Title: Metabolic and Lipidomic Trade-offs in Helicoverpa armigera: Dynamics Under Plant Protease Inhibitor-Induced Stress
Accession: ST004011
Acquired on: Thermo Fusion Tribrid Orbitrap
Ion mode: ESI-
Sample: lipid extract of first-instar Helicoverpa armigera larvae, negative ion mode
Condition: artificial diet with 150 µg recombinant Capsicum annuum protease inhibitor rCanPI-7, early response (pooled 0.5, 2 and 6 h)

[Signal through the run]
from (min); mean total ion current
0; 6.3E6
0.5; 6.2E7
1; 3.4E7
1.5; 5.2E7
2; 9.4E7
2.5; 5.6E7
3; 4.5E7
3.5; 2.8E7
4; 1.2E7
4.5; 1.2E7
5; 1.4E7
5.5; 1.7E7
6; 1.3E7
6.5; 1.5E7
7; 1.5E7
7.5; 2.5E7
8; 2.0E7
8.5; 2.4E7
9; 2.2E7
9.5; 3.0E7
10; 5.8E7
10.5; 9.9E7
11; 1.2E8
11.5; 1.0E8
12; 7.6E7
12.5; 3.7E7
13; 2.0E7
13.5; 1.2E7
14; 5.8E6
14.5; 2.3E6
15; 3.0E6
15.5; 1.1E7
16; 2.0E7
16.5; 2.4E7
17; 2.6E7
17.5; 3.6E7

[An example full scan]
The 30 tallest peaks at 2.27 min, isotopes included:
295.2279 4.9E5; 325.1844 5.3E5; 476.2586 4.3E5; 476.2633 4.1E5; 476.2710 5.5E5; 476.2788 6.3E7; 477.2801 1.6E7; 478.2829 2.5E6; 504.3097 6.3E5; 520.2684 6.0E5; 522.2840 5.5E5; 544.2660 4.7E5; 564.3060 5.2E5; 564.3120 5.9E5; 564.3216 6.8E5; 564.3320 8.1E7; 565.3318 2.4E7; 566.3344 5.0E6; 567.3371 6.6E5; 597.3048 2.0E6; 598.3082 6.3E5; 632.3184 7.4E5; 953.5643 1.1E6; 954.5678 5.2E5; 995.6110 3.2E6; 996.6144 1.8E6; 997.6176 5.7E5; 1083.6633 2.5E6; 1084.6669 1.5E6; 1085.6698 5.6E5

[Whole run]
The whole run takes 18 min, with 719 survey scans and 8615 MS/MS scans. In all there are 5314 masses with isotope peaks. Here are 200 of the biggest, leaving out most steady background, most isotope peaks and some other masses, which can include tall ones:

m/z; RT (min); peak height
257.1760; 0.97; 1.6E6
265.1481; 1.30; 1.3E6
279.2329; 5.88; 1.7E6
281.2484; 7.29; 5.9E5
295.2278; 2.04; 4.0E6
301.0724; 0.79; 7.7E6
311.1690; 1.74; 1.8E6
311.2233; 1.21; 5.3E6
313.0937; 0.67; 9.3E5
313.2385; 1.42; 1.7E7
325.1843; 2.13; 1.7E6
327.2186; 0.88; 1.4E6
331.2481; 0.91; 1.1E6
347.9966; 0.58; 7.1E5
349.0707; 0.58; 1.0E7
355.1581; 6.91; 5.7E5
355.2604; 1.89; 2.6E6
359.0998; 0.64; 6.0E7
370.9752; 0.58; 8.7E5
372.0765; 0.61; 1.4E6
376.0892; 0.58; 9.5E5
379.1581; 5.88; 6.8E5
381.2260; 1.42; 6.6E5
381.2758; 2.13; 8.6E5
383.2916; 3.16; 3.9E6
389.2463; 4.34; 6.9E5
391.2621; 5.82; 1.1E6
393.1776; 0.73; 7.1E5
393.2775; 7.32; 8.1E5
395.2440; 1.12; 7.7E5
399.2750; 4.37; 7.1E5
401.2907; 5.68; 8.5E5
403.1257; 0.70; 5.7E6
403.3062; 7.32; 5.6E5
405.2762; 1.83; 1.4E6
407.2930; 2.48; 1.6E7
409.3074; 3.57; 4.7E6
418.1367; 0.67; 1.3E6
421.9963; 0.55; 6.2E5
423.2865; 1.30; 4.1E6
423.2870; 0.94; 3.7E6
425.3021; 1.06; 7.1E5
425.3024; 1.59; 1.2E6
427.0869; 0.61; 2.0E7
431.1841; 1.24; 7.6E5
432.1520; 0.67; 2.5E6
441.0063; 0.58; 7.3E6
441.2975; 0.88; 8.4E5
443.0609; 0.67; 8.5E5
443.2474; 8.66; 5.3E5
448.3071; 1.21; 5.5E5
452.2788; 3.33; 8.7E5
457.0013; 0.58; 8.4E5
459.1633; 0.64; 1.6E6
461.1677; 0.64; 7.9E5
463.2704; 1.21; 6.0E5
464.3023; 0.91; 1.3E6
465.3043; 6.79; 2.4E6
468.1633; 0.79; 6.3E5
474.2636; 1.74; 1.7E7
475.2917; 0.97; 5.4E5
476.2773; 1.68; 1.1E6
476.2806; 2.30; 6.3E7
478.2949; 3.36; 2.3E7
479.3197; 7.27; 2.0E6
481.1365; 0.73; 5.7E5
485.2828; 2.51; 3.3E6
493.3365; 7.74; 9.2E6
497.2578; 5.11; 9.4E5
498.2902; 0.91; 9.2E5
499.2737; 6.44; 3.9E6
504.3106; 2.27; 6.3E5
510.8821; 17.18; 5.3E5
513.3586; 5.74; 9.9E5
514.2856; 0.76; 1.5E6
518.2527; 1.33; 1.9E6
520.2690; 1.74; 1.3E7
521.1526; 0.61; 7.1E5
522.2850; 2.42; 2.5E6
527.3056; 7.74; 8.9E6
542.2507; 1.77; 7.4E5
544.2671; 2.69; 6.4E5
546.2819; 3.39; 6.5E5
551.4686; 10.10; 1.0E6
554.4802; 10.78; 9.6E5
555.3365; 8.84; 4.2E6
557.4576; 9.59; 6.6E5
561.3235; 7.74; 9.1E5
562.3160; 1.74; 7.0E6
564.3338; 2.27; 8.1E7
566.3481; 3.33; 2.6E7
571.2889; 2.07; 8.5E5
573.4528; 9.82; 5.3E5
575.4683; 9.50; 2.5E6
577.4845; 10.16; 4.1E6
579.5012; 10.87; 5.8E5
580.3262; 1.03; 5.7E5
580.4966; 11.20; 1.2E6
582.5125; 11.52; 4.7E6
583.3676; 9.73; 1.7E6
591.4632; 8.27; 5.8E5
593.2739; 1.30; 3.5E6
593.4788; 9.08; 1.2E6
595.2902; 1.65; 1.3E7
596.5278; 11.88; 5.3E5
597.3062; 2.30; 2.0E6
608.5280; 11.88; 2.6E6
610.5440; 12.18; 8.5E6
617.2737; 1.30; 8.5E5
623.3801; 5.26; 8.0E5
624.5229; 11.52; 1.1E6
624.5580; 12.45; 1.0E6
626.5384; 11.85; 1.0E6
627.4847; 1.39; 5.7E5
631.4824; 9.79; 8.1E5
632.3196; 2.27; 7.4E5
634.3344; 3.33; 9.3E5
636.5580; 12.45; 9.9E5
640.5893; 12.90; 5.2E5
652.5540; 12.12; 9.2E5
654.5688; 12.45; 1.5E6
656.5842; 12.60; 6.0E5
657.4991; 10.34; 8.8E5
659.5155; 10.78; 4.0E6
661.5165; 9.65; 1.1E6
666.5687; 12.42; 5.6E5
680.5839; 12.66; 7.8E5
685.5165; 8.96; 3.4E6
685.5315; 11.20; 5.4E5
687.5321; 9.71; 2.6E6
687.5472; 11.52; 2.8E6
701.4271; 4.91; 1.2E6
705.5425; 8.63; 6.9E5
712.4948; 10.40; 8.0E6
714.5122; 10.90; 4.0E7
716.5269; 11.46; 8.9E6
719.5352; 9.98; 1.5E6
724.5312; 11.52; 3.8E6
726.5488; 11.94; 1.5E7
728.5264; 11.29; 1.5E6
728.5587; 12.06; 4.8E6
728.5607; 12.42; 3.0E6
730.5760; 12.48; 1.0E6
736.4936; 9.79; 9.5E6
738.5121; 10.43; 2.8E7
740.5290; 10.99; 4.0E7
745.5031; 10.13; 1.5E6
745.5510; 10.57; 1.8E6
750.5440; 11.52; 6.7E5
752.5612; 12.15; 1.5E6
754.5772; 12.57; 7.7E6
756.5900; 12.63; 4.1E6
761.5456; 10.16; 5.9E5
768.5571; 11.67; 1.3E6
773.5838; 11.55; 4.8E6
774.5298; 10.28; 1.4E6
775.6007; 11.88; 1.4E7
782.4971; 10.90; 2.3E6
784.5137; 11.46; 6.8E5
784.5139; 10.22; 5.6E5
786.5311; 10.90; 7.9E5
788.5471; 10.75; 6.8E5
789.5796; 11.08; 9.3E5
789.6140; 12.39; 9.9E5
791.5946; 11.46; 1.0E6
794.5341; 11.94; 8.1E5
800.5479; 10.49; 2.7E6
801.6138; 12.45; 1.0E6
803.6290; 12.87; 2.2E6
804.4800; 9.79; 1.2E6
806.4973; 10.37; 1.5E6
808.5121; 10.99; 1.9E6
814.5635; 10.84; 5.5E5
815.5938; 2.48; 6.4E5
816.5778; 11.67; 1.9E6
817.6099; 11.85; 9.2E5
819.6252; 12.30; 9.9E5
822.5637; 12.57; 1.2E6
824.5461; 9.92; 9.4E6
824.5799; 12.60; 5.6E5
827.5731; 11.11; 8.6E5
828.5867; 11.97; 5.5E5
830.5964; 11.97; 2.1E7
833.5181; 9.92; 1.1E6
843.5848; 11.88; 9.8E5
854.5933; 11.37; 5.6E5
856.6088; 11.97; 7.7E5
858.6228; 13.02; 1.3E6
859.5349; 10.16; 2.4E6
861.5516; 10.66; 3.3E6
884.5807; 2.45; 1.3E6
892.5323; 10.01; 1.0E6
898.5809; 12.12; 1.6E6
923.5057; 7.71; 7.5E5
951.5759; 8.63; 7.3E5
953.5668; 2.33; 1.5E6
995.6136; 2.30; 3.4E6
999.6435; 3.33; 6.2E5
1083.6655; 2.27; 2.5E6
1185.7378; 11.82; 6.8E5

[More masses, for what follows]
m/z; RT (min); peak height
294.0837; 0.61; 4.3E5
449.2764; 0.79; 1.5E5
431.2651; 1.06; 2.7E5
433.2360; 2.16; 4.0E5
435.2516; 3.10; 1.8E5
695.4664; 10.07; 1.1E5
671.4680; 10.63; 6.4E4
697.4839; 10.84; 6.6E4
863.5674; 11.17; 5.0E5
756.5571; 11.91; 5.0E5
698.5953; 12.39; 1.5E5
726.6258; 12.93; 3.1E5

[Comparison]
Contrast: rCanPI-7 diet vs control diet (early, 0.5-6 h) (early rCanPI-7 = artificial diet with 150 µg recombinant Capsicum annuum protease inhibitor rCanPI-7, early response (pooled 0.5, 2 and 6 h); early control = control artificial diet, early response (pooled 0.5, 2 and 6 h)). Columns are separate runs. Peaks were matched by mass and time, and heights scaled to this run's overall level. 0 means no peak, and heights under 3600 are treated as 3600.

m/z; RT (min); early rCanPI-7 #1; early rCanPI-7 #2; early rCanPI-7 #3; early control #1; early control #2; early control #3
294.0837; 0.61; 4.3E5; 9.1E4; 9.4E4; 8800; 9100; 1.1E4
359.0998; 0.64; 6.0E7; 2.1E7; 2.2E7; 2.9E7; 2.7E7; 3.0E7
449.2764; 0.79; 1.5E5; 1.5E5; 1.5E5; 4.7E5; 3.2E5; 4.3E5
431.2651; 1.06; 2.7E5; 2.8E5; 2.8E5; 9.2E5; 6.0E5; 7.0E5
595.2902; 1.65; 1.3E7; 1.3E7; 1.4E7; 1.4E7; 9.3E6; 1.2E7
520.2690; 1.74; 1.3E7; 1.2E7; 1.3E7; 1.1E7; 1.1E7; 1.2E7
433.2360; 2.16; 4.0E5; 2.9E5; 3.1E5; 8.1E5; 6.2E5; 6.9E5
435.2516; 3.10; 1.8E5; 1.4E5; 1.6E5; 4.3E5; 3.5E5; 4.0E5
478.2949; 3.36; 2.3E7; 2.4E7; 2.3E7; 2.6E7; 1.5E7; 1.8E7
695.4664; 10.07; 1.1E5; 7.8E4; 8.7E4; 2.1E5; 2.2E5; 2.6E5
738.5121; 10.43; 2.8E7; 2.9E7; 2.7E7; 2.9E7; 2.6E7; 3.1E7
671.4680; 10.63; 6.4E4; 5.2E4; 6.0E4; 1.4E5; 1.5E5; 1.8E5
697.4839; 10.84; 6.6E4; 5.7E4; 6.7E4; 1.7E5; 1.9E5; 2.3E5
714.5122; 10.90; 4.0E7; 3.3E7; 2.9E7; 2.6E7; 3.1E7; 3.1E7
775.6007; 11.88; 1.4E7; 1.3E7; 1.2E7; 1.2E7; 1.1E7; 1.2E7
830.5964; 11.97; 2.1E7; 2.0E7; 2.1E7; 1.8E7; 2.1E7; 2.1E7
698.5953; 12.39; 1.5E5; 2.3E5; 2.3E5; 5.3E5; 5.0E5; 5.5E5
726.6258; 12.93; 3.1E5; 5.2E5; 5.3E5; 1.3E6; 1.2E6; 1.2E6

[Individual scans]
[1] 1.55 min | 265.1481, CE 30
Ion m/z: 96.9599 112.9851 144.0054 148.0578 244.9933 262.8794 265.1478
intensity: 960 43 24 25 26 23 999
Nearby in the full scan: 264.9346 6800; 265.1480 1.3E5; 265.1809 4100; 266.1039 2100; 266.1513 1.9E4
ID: Likely Dodecyl sulfate, CCCCCCCCCCCCOS(=O)(=O)O or a close isomer (C12H26O4S, [M-H]-).
Annotated peaks: 265.1478 C12H25O4S- precursor; 96.9599 HO4S- loss of C12H24

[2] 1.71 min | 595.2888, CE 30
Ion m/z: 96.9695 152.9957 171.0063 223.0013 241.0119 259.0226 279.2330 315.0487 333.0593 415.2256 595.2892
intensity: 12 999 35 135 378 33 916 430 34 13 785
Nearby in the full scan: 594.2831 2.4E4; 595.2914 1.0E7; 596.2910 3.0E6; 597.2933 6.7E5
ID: Lipid: LPI 18:2 (C27H49O12P, [M-H]-). The chain is known only by its carbons and double bonds.
Annotated peaks: 595.2892 C27H48O12P- precursor; 315.0487 C9H16O10P-; 279.2330 C18H31O2-; 241.0119 C6H10O8P-; 223.0013 C6H8O7P-; 152.9957 C3H6O5P-

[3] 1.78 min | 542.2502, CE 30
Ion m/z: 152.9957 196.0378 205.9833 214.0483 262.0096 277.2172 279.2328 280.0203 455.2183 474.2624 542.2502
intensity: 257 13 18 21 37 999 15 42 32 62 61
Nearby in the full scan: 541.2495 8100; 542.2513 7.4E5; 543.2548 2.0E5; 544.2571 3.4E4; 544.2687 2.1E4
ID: Probably LPE 18:3, C23H42NO7P, as [M-H+HCOONa]-. This ion alone may not settle the call.
Annotated peaks: 542.2502 C24H42NNaO9P- precursor; 280.0203 C6H12NNaO8P-; 277.2172 C18H29O2-

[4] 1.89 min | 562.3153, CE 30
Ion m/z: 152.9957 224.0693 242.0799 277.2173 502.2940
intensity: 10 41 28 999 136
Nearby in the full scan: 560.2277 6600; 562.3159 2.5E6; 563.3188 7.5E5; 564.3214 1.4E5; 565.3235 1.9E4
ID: Level 3: LPC 18:3 | C26H48NO7P | [M+HCOO]-.
Annotated peaks: 502.2940 C25H45NO7P- loss of C2H4O2; 277.2173 C18H29O2-; 224.0693 C7H15NO5P-

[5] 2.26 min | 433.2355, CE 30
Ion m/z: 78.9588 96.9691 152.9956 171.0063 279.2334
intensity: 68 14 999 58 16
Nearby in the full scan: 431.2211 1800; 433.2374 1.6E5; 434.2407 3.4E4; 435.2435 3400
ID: C21H38O7P-; most likely C21H39O7P as [M-H]-. No structure assigned. Likely class: Glycerophospholipids.
Annotated peaks: 171.0063 C3H8O6P-; 152.9956 C3H6O5P-; 78.9588 O3P-

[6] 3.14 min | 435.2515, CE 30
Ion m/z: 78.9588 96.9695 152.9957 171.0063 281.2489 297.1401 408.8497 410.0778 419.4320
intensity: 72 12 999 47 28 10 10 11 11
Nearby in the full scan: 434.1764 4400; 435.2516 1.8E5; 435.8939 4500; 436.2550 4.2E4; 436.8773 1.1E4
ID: Lipid LPA 18:1 (C21H41O7P, [M-H]-), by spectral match.
Annotated peaks: 281.2489 C18H33O2- loss of C3H7O5P; 171.0063 C3H8O6P-; 152.9957 C3H6O5P-; 96.9695 H2O4P-; 78.9588 O3P-

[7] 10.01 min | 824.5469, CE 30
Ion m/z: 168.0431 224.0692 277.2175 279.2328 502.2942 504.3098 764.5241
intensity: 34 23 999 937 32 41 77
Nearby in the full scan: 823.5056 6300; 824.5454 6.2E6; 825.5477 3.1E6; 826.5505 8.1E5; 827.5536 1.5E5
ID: phosphatidylcholine; PC 18:2_18:3; C44H78NO8P; [M+HCOO]-.
Annotated peaks: 764.5241 C43H75NO8P- loss of C2H4O2; 504.3098 C25H47NO7P-; 279.2328 C18H31O2-; 277.2175 C18H29O2-

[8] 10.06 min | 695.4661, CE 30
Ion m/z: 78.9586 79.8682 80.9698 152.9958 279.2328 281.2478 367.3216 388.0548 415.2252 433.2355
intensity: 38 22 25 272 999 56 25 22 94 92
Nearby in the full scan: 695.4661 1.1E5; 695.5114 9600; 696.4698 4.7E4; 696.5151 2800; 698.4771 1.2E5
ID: The fragments point to phosphatidic acid: PA 18:2_18:2, C39H69O8P, [M-H]-.
Annotated peaks: 433.2355 C21H38O7P-; 415.2252 C21H36O6P-; 281.2478 C18H33O2-; 279.2328 C18H31O2-; 152.9958 C3H6O5P-

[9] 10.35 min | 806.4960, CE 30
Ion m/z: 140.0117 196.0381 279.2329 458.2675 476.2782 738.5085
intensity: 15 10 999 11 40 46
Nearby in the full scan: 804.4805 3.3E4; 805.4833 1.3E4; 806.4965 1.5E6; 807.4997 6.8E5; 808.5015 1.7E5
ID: Probably PE 36:4, C41H74NO8P, as [M-H+HCOONa]-. This ion alone may not settle the call.
Annotated peaks: 279.2329 C18H31O2-

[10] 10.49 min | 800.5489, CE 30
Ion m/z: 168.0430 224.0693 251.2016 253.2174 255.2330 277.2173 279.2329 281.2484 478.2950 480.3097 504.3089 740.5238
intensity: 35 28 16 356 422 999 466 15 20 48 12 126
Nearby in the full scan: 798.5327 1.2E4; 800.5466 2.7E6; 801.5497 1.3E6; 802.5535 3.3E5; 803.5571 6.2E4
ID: [M+HCOO]- of PC 34:3, C42H78NO8P (rule-based lipid annotation).
Annotated peaks: 740.5238 C41H75NO8P- loss of C2H4O2; 480.3097 C23H47NO7P-; 279.2329 C18H31O2-; 277.2173 C18H29O2-; 255.2330 C16H31O2-; 253.2174 C16H29O2-

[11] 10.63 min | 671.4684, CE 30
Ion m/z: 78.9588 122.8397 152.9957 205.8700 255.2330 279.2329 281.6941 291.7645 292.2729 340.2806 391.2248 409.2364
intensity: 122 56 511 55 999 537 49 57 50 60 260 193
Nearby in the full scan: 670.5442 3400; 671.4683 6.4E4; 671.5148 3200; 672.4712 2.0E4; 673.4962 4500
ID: The fragments point to phosphatidic acid: PA 16:0_18:2, C37H69O8P, [M-H]-.
Annotated peaks: 409.2364 C19H38O7P-; 391.2248 C19H36O6P-; 279.2329 C18H31O2-; 255.2330 C16H31O2-; 152.9957 C3H6O5P-; 78.9588 O3P-

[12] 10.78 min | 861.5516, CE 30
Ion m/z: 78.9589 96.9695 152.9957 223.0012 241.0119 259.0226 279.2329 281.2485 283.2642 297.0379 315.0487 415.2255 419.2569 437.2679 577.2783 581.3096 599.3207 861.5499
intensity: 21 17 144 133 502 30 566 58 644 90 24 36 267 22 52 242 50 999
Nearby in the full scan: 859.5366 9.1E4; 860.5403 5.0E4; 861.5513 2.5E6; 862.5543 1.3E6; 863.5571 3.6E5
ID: [M-H]- of PI 18:0_18:2, C45H83O13P (rule-based lipid annotation).
Annotated peaks: 861.5499 C45H82O13P- precursor; 599.3207 C27H52O12P-; 581.3096 C27H50O11P-; 577.2783 C27H46O11P-; 297.0379 C9H14O9P-; 283.2642 C18H35O2-; 281.2485 C18H33O2-; 279.2329 C18H31O2-; 259.0226 C6H12O9P-; 241.0119 C6H10O8P-; 223.0012 C6H8O7P-; 152.9957 C3H6O5P-

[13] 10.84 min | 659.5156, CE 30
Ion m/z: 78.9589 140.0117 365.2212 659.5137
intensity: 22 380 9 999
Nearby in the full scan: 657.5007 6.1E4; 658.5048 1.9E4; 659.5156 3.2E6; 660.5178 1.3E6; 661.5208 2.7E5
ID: Probably PE-Cer 34:1;O2, C36H73N2O6P, as [M-H]-.
Annotated peaks: 659.5137 C36H72N2O6P- precursor; 140.0117 C2H7NO4P-; 78.9589 O3P-

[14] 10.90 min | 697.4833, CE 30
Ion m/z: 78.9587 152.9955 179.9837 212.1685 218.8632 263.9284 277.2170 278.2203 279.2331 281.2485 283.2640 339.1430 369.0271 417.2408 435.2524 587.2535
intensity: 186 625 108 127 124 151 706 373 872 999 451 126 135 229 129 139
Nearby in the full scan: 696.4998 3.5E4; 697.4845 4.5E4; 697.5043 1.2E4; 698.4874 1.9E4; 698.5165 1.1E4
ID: Lipid: PA 36:3 (C39H71O8P, [M-H]-).
Annotated peaks: 435.2524 C21H40O7P-; 417.2408 C21H38O6P-; 283.2640 C18H35O2-; 281.2485 C18H33O2-; 279.2331 C18H31O2-; 277.2170 C18H29O2-; 152.9955 C3H6O5P-; 78.9587 O3P-

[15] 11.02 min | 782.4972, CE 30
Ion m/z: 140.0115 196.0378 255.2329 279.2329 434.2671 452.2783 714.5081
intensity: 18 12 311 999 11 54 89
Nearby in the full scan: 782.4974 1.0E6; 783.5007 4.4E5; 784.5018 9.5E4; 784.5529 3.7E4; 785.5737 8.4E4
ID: Probably PE 34:2, C39H74NO8P, as [M-H+HCOONa]-. This ion alone may not settle the call.
Annotated peaks: 279.2329 C18H31O2-; 255.2329 C16H31O2-

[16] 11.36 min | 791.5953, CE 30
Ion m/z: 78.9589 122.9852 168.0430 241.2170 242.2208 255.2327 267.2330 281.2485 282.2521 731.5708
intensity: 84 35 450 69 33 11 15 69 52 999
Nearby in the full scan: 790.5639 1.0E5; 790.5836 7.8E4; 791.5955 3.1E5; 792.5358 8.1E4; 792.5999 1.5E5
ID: Tentatively the lipid SM 36:1;O3 (C41H83N2O7P, [M+HCOO]-).
Annotated peaks: 731.5708 C40H80N2O7P- loss of C2H4O2; 281.2485 C18H33O2-; 241.2170 C15H29O2-; 168.0430 C4H11NO4P-; 78.9589 O3P-

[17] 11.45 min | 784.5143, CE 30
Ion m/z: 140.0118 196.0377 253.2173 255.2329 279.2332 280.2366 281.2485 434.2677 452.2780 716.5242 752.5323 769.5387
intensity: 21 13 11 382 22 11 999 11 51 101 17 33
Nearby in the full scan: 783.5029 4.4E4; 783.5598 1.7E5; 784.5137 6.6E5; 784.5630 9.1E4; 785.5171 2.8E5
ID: Probably PE 34:1, C39H76NO8P, as [M-H+HCOONa]-. This ion alone may not settle the call.
Annotated peaks: 281.2485 C18H33O2-; 255.2329 C16H31O2-

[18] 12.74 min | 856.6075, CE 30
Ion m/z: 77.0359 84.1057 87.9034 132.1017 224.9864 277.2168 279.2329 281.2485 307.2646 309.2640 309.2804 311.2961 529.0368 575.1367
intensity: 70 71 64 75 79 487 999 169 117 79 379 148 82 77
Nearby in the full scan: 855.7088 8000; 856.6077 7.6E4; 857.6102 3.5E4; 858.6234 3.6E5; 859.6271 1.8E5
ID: Lipid PC 38:3 (C46H86NO8P, [M+HCOO]-); chains and positions are not fixed.
Annotated peaks: 311.2961 C20H39O2-; 309.2804 C20H37O2-; 307.2646 C20H35O2-; 281.2485 C18H33O2-; 279.2329 C18H31O2-; 277.2168 C18H29O2-

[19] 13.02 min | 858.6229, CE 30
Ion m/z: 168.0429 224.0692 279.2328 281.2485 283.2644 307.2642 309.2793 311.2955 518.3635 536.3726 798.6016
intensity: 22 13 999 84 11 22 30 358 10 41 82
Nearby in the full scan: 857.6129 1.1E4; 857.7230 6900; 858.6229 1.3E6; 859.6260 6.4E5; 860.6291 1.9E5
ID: Lipid: PC 18:2_20:0 (C46H88NO8P, [M+HCOO]-).
Annotated peaks: 798.6016 C45H85NO8P- loss of C2H4O2; 536.3726 C27H55NO7P-; 311.2955 C20H39O2-; 281.2485 C18H33O2-; 279.2328 C18H31O2-

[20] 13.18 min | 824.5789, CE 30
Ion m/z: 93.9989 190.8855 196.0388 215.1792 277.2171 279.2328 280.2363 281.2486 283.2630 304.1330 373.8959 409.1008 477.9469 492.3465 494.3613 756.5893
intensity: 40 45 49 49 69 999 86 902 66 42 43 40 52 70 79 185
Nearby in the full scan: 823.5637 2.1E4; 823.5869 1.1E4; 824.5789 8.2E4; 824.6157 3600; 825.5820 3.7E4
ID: Tentatively the lipid PE O-38:2 (C43H84NO7P, [M-H+HCOONa]-). This ion alone may not settle the call.
Annotated peaks: 494.3613 C25H53NO6P-; 283.2630 C18H35O2-; 281.2486 C18H33O2-; 279.2328 C18H31O2-; 277.2171 C18H29O2-

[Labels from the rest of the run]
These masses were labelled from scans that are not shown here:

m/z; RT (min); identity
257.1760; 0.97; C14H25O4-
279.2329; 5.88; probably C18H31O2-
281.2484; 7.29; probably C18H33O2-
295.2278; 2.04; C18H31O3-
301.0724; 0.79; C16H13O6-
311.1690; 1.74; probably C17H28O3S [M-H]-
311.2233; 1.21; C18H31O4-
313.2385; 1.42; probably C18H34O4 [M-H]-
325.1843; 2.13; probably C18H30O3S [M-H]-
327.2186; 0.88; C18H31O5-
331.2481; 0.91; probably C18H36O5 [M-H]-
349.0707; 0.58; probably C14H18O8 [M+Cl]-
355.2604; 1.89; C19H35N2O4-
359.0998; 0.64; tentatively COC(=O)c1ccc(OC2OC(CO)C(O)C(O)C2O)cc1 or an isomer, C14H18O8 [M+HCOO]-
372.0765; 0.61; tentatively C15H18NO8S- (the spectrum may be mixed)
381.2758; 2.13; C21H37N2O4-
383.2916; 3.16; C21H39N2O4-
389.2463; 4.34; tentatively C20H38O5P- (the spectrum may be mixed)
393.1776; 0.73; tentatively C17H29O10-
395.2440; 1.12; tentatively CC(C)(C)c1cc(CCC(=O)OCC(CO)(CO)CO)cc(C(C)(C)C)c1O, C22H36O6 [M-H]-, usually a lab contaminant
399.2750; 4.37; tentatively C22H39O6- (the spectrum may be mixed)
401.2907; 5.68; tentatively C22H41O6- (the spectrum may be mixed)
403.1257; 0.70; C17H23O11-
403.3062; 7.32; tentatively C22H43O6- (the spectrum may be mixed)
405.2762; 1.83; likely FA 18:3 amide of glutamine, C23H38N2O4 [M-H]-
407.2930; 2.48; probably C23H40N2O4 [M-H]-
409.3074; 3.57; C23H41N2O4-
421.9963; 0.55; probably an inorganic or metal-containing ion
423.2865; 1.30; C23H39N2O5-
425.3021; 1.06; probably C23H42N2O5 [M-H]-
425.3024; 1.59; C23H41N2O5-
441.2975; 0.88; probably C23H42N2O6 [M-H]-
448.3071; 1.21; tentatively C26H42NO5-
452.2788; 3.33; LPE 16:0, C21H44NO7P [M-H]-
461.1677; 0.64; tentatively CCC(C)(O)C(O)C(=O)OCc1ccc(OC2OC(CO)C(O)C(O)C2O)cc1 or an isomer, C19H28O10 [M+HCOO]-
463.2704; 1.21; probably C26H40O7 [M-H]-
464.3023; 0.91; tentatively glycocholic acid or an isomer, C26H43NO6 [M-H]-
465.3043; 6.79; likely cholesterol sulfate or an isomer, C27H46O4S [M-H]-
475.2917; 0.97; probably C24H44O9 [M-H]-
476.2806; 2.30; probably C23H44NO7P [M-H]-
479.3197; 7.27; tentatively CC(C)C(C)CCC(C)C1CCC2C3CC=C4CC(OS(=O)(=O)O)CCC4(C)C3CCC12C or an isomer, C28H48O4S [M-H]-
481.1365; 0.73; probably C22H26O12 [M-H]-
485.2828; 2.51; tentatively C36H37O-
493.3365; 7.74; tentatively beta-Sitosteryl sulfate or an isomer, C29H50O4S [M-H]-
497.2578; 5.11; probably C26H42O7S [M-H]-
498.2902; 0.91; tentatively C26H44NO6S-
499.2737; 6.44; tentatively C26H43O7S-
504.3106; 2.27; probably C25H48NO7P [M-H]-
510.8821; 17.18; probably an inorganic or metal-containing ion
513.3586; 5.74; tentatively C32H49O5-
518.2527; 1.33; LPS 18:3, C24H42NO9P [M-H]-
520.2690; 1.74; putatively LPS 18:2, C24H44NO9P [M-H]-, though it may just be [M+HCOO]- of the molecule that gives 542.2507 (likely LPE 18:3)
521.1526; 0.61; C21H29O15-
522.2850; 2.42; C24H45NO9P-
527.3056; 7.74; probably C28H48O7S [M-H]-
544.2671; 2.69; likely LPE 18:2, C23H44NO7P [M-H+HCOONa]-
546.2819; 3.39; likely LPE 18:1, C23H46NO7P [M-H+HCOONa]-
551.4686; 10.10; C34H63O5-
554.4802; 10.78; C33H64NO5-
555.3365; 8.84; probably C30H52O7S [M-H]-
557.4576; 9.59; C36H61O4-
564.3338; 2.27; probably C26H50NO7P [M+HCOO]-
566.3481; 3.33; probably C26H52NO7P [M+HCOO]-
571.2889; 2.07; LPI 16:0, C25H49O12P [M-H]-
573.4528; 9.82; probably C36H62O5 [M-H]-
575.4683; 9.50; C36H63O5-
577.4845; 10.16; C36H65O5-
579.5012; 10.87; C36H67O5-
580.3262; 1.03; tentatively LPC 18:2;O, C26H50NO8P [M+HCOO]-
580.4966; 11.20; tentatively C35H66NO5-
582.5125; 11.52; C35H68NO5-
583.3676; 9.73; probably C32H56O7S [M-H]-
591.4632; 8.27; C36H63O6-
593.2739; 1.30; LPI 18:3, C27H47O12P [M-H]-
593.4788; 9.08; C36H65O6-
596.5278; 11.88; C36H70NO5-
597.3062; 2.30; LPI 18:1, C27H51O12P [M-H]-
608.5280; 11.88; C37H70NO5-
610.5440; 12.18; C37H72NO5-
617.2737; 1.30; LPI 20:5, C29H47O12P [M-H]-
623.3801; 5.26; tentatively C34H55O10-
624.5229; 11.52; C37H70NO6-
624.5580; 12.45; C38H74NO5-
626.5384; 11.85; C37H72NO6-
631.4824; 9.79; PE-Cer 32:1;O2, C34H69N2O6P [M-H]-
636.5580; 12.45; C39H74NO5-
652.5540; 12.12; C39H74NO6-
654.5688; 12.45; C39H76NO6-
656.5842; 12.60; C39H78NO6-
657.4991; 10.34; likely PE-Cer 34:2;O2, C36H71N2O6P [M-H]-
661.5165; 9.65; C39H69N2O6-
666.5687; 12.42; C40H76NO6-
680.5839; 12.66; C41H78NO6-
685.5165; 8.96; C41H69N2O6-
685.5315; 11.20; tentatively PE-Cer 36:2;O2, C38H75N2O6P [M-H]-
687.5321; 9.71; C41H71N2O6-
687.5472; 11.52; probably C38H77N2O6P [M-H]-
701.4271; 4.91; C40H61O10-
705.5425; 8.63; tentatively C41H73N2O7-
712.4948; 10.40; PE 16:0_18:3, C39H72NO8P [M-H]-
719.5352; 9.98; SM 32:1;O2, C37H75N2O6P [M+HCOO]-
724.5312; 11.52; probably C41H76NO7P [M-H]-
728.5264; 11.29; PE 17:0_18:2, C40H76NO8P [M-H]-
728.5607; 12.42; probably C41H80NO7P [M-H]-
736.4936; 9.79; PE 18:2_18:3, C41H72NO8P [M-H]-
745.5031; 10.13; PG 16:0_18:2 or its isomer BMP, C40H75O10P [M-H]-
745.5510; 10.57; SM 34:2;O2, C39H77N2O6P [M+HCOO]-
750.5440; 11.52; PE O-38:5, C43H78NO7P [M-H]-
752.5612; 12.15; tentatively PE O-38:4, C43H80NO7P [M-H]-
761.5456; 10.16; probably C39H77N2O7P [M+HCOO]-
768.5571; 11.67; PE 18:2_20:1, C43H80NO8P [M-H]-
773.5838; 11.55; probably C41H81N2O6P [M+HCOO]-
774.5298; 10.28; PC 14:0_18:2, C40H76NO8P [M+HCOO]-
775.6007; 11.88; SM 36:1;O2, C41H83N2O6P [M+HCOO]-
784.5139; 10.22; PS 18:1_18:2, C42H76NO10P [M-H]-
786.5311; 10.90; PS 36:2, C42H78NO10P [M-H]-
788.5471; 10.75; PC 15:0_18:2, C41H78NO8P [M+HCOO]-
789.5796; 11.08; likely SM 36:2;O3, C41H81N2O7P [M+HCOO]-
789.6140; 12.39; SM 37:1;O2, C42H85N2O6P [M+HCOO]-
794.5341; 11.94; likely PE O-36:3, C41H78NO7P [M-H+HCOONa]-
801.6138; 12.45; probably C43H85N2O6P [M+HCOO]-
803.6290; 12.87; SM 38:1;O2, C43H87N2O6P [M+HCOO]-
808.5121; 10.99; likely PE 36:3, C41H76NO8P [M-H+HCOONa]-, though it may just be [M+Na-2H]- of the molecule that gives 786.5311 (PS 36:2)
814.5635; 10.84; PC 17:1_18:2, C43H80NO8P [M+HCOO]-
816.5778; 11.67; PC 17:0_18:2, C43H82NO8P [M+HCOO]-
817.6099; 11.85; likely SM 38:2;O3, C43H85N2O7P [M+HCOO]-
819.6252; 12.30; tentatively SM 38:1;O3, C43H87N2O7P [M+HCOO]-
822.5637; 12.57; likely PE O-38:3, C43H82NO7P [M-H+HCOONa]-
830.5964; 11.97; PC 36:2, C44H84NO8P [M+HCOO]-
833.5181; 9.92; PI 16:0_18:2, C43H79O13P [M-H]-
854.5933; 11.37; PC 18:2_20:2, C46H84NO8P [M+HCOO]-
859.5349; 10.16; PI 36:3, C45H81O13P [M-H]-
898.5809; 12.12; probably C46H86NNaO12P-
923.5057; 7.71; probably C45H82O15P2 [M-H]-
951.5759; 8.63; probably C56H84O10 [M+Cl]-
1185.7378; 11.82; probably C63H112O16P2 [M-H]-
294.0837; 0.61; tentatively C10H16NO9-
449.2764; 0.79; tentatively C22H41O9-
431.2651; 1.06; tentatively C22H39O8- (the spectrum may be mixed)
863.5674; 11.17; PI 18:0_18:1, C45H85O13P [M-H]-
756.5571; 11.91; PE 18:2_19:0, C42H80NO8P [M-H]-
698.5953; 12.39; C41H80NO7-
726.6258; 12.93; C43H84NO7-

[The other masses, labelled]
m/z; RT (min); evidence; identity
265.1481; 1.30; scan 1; likely Dodecyl sulfate or an isomer, C12H26O4S [M-H]-, usually a lab contaminant
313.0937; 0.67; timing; probably [M-H]- of the molecule that gives 359.0998 (tentatively COC(=O)c1ccc(OC2OC(CO)C(O)C(O)C2O)cc1 or an isomer)
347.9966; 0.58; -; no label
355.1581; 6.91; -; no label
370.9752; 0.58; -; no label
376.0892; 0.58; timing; probably [M+NO3]- of the molecule that gives 349.0707 (C14H18O8)
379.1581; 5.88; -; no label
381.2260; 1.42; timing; probably [M-H+HCOONa]- of the molecule that gives 313.2385 (C18H34O4)
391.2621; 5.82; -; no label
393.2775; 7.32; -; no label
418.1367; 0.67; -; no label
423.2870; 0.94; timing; probably [M-H-H2O]- of the molecule that gives 441.2975 (C23H42N2O6)
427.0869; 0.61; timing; probably [M+HCOO+HCOONa]- of the molecule that gives 359.0998 (tentatively COC(=O)c1ccc(OC2OC(CO)C(O)C(O)C2O)cc1 or an isomer)
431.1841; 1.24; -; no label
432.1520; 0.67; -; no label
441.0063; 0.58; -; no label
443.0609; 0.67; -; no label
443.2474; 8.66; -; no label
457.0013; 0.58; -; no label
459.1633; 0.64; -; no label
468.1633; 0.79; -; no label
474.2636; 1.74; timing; probably [M-H]- of the molecule that gives 542.2507 (likely LPE 18:3)
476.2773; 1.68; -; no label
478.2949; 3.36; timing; probably [M-H]- of the molecule that gives 546.2819 (likely LPE 18:1)
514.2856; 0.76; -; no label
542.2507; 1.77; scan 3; likely LPE 18:3, C23H42NO7P [M-H+HCOONa]-
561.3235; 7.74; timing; probably [M-H+HCOONa]- of the molecule that gives 493.3365 (tentatively beta-Sitosteryl sulfate or an isomer)
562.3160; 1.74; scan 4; LPC 18:3, C26H48NO7P [M+HCOO]-
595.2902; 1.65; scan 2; LPI 18:2, C27H49O12P [M-H]-
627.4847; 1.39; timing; probably [2M-H]- of the molecule that gives 313.2385 (C18H34O4)
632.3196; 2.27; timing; probably [M+HCOO+HCOONa]- of the molecule that gives 564.3338 (C26H50NO7P)
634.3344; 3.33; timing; probably [M+HCOO+HCOONa]- of the molecule that gives 566.3481 (C26H52NO7P)
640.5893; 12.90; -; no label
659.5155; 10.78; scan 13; likely PE-Cer 34:1;O2, C36H73N2O6P [M-H]-
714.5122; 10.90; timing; probably [M-H]- of the molecule that gives 782.4971 (likely PE 34:2)
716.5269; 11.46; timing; probably [M-H]- of the molecule that gives 784.5137 (likely PE 34:1)
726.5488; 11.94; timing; probably [M-H]- of the molecule that gives 794.5341 (likely PE O-36:3)
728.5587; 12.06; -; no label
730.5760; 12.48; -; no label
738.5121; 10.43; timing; probably [M-H]- of the molecule that gives 806.4973 (likely PE 36:4)
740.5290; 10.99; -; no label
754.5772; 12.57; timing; probably [M-H]- of the molecule that gives 822.5637 (likely PE O-38:3)
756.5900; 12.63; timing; probably [M-H]- of the molecule that gives 824.5799 (tentatively PE O-38:2)
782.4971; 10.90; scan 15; likely PE 34:2, C39H74NO8P [M-H+HCOONa]-
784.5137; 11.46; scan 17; likely PE 34:1, C39H76NO8P [M-H+HCOONa]-
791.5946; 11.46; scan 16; tentatively SM 36:1;O3, C41H83N2O7P [M+HCOO]-
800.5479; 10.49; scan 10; PC 34:3, C42H78NO8P [M+HCOO]-
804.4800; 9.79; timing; probably [M-H+HCOONa]- of the molecule that gives 736.4936 (PE 18:2_18:3)
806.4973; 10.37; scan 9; likely PE 36:4, C41H74NO8P [M-H+HCOONa]-
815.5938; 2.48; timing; probably [2M-H]- of the molecule that gives 407.2930 (C23H40N2O4)
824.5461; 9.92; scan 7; PC 18:2_18:3, C44H78NO8P [M+HCOO]-
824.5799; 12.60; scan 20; tentatively PE O-38:2, C43H84NO7P [M-H+HCOONa]-
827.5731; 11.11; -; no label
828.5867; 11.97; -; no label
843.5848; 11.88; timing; probably [M+HCOO+HCOONa]- of the molecule that gives 775.6007 (SM 36:1;O2)
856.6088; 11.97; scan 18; PC 38:3, C46H86NO8P [M+HCOO]-
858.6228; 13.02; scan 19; PC 18:2_20:0, C46H88NO8P [M+HCOO]-
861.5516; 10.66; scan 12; PI 18:0_18:2, C45H83O13P [M-H]-
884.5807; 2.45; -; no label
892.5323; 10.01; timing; probably [M+HCOO+HCOONa]- of the molecule that gives 824.5461 (PC 18:2_18:3)
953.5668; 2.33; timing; probably [2M-H]- of the molecule that gives 476.2806 (C23H44NO7P)
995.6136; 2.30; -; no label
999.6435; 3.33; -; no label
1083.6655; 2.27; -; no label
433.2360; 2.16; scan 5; probably C21H39O7P [M-H]-
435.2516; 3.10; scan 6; putatively LPA 18:1, C21H41O7P [M-H]-
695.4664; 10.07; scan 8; PA 18:2_18:2, C39H69O8P [M-H]-
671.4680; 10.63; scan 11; PA 16:0_18:2, C37H69O8P [M-H]-
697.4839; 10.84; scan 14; PA 36:3, C39H71O8P [M-H]-

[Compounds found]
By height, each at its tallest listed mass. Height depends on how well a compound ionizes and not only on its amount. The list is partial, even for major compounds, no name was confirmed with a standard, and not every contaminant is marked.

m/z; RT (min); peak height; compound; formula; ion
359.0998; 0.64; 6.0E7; tentatively COC(=O)c1ccc(OC2OC(CO)C(O)C(O)C2O)cc1 or an isomer; C14H18O8; [M+HCOO]-
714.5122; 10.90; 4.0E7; likely PE 34:2; C39H74NO8P; probably [M-H]-
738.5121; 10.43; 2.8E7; likely PE 36:4; C41H74NO8P; probably [M-H]-
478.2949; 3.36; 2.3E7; likely LPE 18:1; C23H46NO7P; probably [M-H]-
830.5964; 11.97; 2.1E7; PC 36:2; C44H84NO8P; [M+HCOO]-
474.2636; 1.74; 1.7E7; likely LPE 18:3; C23H42NO7P; probably [M-H]-
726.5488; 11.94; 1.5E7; likely PE O-36:3; C41H78NO7P; probably [M-H]-
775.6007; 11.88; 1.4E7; SM 36:1;O2; C41H83N2O6P; [M+HCOO]-
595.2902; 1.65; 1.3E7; LPI 18:2; C27H49O12P; [M-H]-
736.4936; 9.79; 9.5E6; PE 18:2_18:3; C41H72NO8P; [M-H]-
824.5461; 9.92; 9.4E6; PC 18:2_18:3; C44H78NO8P; [M+HCOO]-
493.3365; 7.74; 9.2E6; tentatively beta-Sitosteryl sulfate or an isomer; C29H50O4S; [M-H]-
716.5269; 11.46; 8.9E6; likely PE 34:1; C39H76NO8P; probably [M-H]-
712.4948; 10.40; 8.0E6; PE 16:0_18:3; C39H72NO8P; [M-H]-
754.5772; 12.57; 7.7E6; likely PE O-38:3; C43H82NO7P; probably [M-H]-
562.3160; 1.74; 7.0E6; LPC 18:3; C26H48NO7P; [M+HCOO]-
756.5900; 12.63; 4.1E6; tentatively PE O-38:2; C43H84NO7P; probably [M-H]-
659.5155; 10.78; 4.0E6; likely PE-Cer 34:1;O2; C36H73N2O6P; [M-H]-
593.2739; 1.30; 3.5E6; LPI 18:3; C27H47O12P; [M-H]-
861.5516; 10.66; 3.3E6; PI 18:0_18:2; C45H83O13P; [M-H]-
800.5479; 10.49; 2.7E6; PC 34:3; C42H78NO8P; [M+HCOO]-
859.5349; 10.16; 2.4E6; PI 36:3; C45H81O13P; [M-H]-
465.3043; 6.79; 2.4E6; likely cholesterol sulfate or an isomer; C27H46O4S; [M-H]-
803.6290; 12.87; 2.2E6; SM 38:1;O2; C43H87N2O6P; [M+HCOO]-
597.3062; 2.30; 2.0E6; LPI 18:1; C27H51O12P; [M-H]-
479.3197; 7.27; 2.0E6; tentatively CC(C)C(C)CCC(C)C1CCC2C3CC=C4CC(OS(=O)(=O)O)CCC4(C)C3CCC12C or an isomer; C28H48O4S; [M-H]-
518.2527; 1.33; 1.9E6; LPS 18:3; C24H42NO9P; [M-H]-
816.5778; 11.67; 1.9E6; PC 17:0_18:2; C43H82NO8P; [M+HCOO]-
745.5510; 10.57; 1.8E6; SM 34:2;O2; C39H77N2O6P; [M+HCOO]-
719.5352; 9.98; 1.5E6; SM 32:1;O2; C37H75N2O6P; [M+HCOO]-
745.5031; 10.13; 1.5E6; PG 16:0_18:2 or its isomer BMP; C40H75O10P; [M-H]-
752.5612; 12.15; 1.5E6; tentatively PE O-38:4; C43H80NO7P; [M-H]-
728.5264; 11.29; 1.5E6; PE 17:0_18:2; C40H76NO8P; [M-H]-
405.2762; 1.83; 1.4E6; likely FA 18:3 amide of glutamine; C23H38N2O4; [M-H]-
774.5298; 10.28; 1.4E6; PC 14:0_18:2; C40H76NO8P; [M+HCOO]-
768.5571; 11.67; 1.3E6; PE 18:2_20:1; C43H80NO8P; [M-H]-
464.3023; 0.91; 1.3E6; tentatively glycocholic acid or an isomer; C26H43NO6; [M-H]-
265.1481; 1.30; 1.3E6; likely Dodecyl sulfate or an isomer, usually a lab contaminant; C12H26O4S; [M-H]-
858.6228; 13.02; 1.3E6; PC 18:2_20:0; C46H88NO8P; [M+HCOO]-
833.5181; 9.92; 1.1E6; PI 16:0_18:2; C43H79O13P; [M-H]-
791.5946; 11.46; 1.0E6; tentatively SM 36:1;O3; C41H83N2O7P; [M+HCOO]-
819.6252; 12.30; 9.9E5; tentatively SM 38:1;O3; C43H87N2O7P; [M+HCOO]-
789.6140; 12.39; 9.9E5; SM 37:1;O2; C42H85N2O6P; [M+HCOO]-
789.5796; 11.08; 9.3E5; likely SM 36:2;O3; C41H81N2O7P; [M+HCOO]-
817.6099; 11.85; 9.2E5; likely SM 38:2;O3; C43H85N2O7P; [M+HCOO]-
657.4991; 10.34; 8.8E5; likely PE-Cer 34:2;O2; C36H71N2O6P; [M-H]-
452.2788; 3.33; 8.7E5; LPE 16:0; C21H44NO7P; [M-H]-
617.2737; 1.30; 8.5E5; LPI 20:5; C29H47O12P; [M-H]-
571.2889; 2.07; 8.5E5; LPI 16:0; C25H49O12P; [M-H]-
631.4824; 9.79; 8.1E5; PE-Cer 32:1;O2; C34H69N2O6P; [M-H]-
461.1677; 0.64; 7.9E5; tentatively CCC(C)(O)C(O)C(=O)OCc1ccc(OC2OC(CO)C(O)C(O)C2O)cc1 or an isomer; C19H28O10; [M+HCOO]-
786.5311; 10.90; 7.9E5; PS 36:2; C42H78NO10P; [M-H]-
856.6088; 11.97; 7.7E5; PC 38:3; C46H86NO8P; [M+HCOO]-
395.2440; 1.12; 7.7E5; tentatively CC(C)(C)c1cc(CCC(=O)OCC(CO)(CO)CO)cc(C(C)(C)C)c1O, usually a lab contaminant; C22H36O6; [M-H]-
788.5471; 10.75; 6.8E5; PC 15:0_18:2; C41H78NO8P; [M+HCOO]-
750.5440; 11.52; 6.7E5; PE O-38:5; C43H78NO7P; [M-H]-
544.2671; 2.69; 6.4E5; likely LPE 18:2; C23H44NO7P; [M-H+HCOONa]-
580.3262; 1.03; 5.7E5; tentatively LPC 18:2;O; C26H50NO8P; [M+HCOO]-
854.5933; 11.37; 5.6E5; PC 18:2_20:2; C46H84NO8P; [M+HCOO]-
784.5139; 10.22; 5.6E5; PS 18:1_18:2; C42H76NO10P; [M-H]-
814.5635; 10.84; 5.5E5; PC 17:1_18:2; C43H80NO8P; [M+HCOO]-
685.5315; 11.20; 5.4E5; tentatively PE-Cer 36:2;O2; C38H75N2O6P; [M-H]-
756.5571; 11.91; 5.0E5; PE 18:2_19:0; C42H80NO8P; [M-H]-
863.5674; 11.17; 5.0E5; PI 18:0_18:1; C45H85O13P; [M-H]-

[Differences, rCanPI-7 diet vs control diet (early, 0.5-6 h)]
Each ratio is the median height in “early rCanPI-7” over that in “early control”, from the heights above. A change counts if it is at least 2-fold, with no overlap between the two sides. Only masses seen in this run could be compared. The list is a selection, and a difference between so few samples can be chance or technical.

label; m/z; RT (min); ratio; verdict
tentatively C10H16NO9-; 294.0837; 0.61; 10; up in early rCanPI-7
probably [M-H]- of the molecule that gives 546.2819 (likely LPE 18:1); 478.2949; 3.36; 1.3; no clear difference
putatively LPS 18:2, C24H44NO9P [M-H]-, though it may just be [M+HCOO]- of the molecule that gives 542.2507 (likely LPE 18:3); 520.2690; 1.74; 1.2; no clear difference
SM 36:1;O2, C41H83N2O6P [M+HCOO]-; 775.6007; 11.88; 1.1; no clear difference
LPI 18:2, C27H49O12P [M-H]-; 595.2902; 1.65; 1.1; no clear difference
probably [M-H]- of the molecule that gives 782.4971 (likely PE 34:2); 714.5122; 10.90; 1.1; no clear difference
PC 36:2, C44H84NO8P [M+HCOO]-; 830.5964; 11.97; 1; no clear difference
probably [M-H]- of the molecule that gives 806.4973 (likely PE 36:4); 738.5121; 10.43; 0.97; no clear difference
tentatively COC(=O)c1ccc(OC2OC(CO)C(O)C(O)C2O)cc1 or an isomer, C14H18O8 [M+HCOO]-; 359.0998; 0.64; 0.76; no clear difference
probably C21H39O7P [M-H]-; 433.2360; 2.16; 0.45; down in early rCanPI-7
C41H80NO7-; 698.5953; 12.39; 0.43; down in early rCanPI-7
C43H84NO7-; 726.6258; 12.93; 0.43; down in early rCanPI-7
putatively LPA 18:1, C21H41O7P [M-H]-; 435.2516; 3.10; 0.4; down in early rCanPI-7
PA 16:0_18:2, C37H69O8P [M-H]-; 671.4680; 10.63; 0.4; down in early rCanPI-7
tentatively C22H39O8- (the spectrum may be mixed); 431.2651; 1.06; 0.4; down in early rCanPI-7
PA 18:2_18:2, C39H69O8P [M-H]-; 695.4664; 10.07; 0.4; down in early rCanPI-7
tentatively C22H41O9-; 449.2764; 0.79; 0.35; down in early rCanPI-7
PA 36:3, C39H71O8P [M-H]-; 697.4839; 10.84; 0.35; down in early rCanPI-7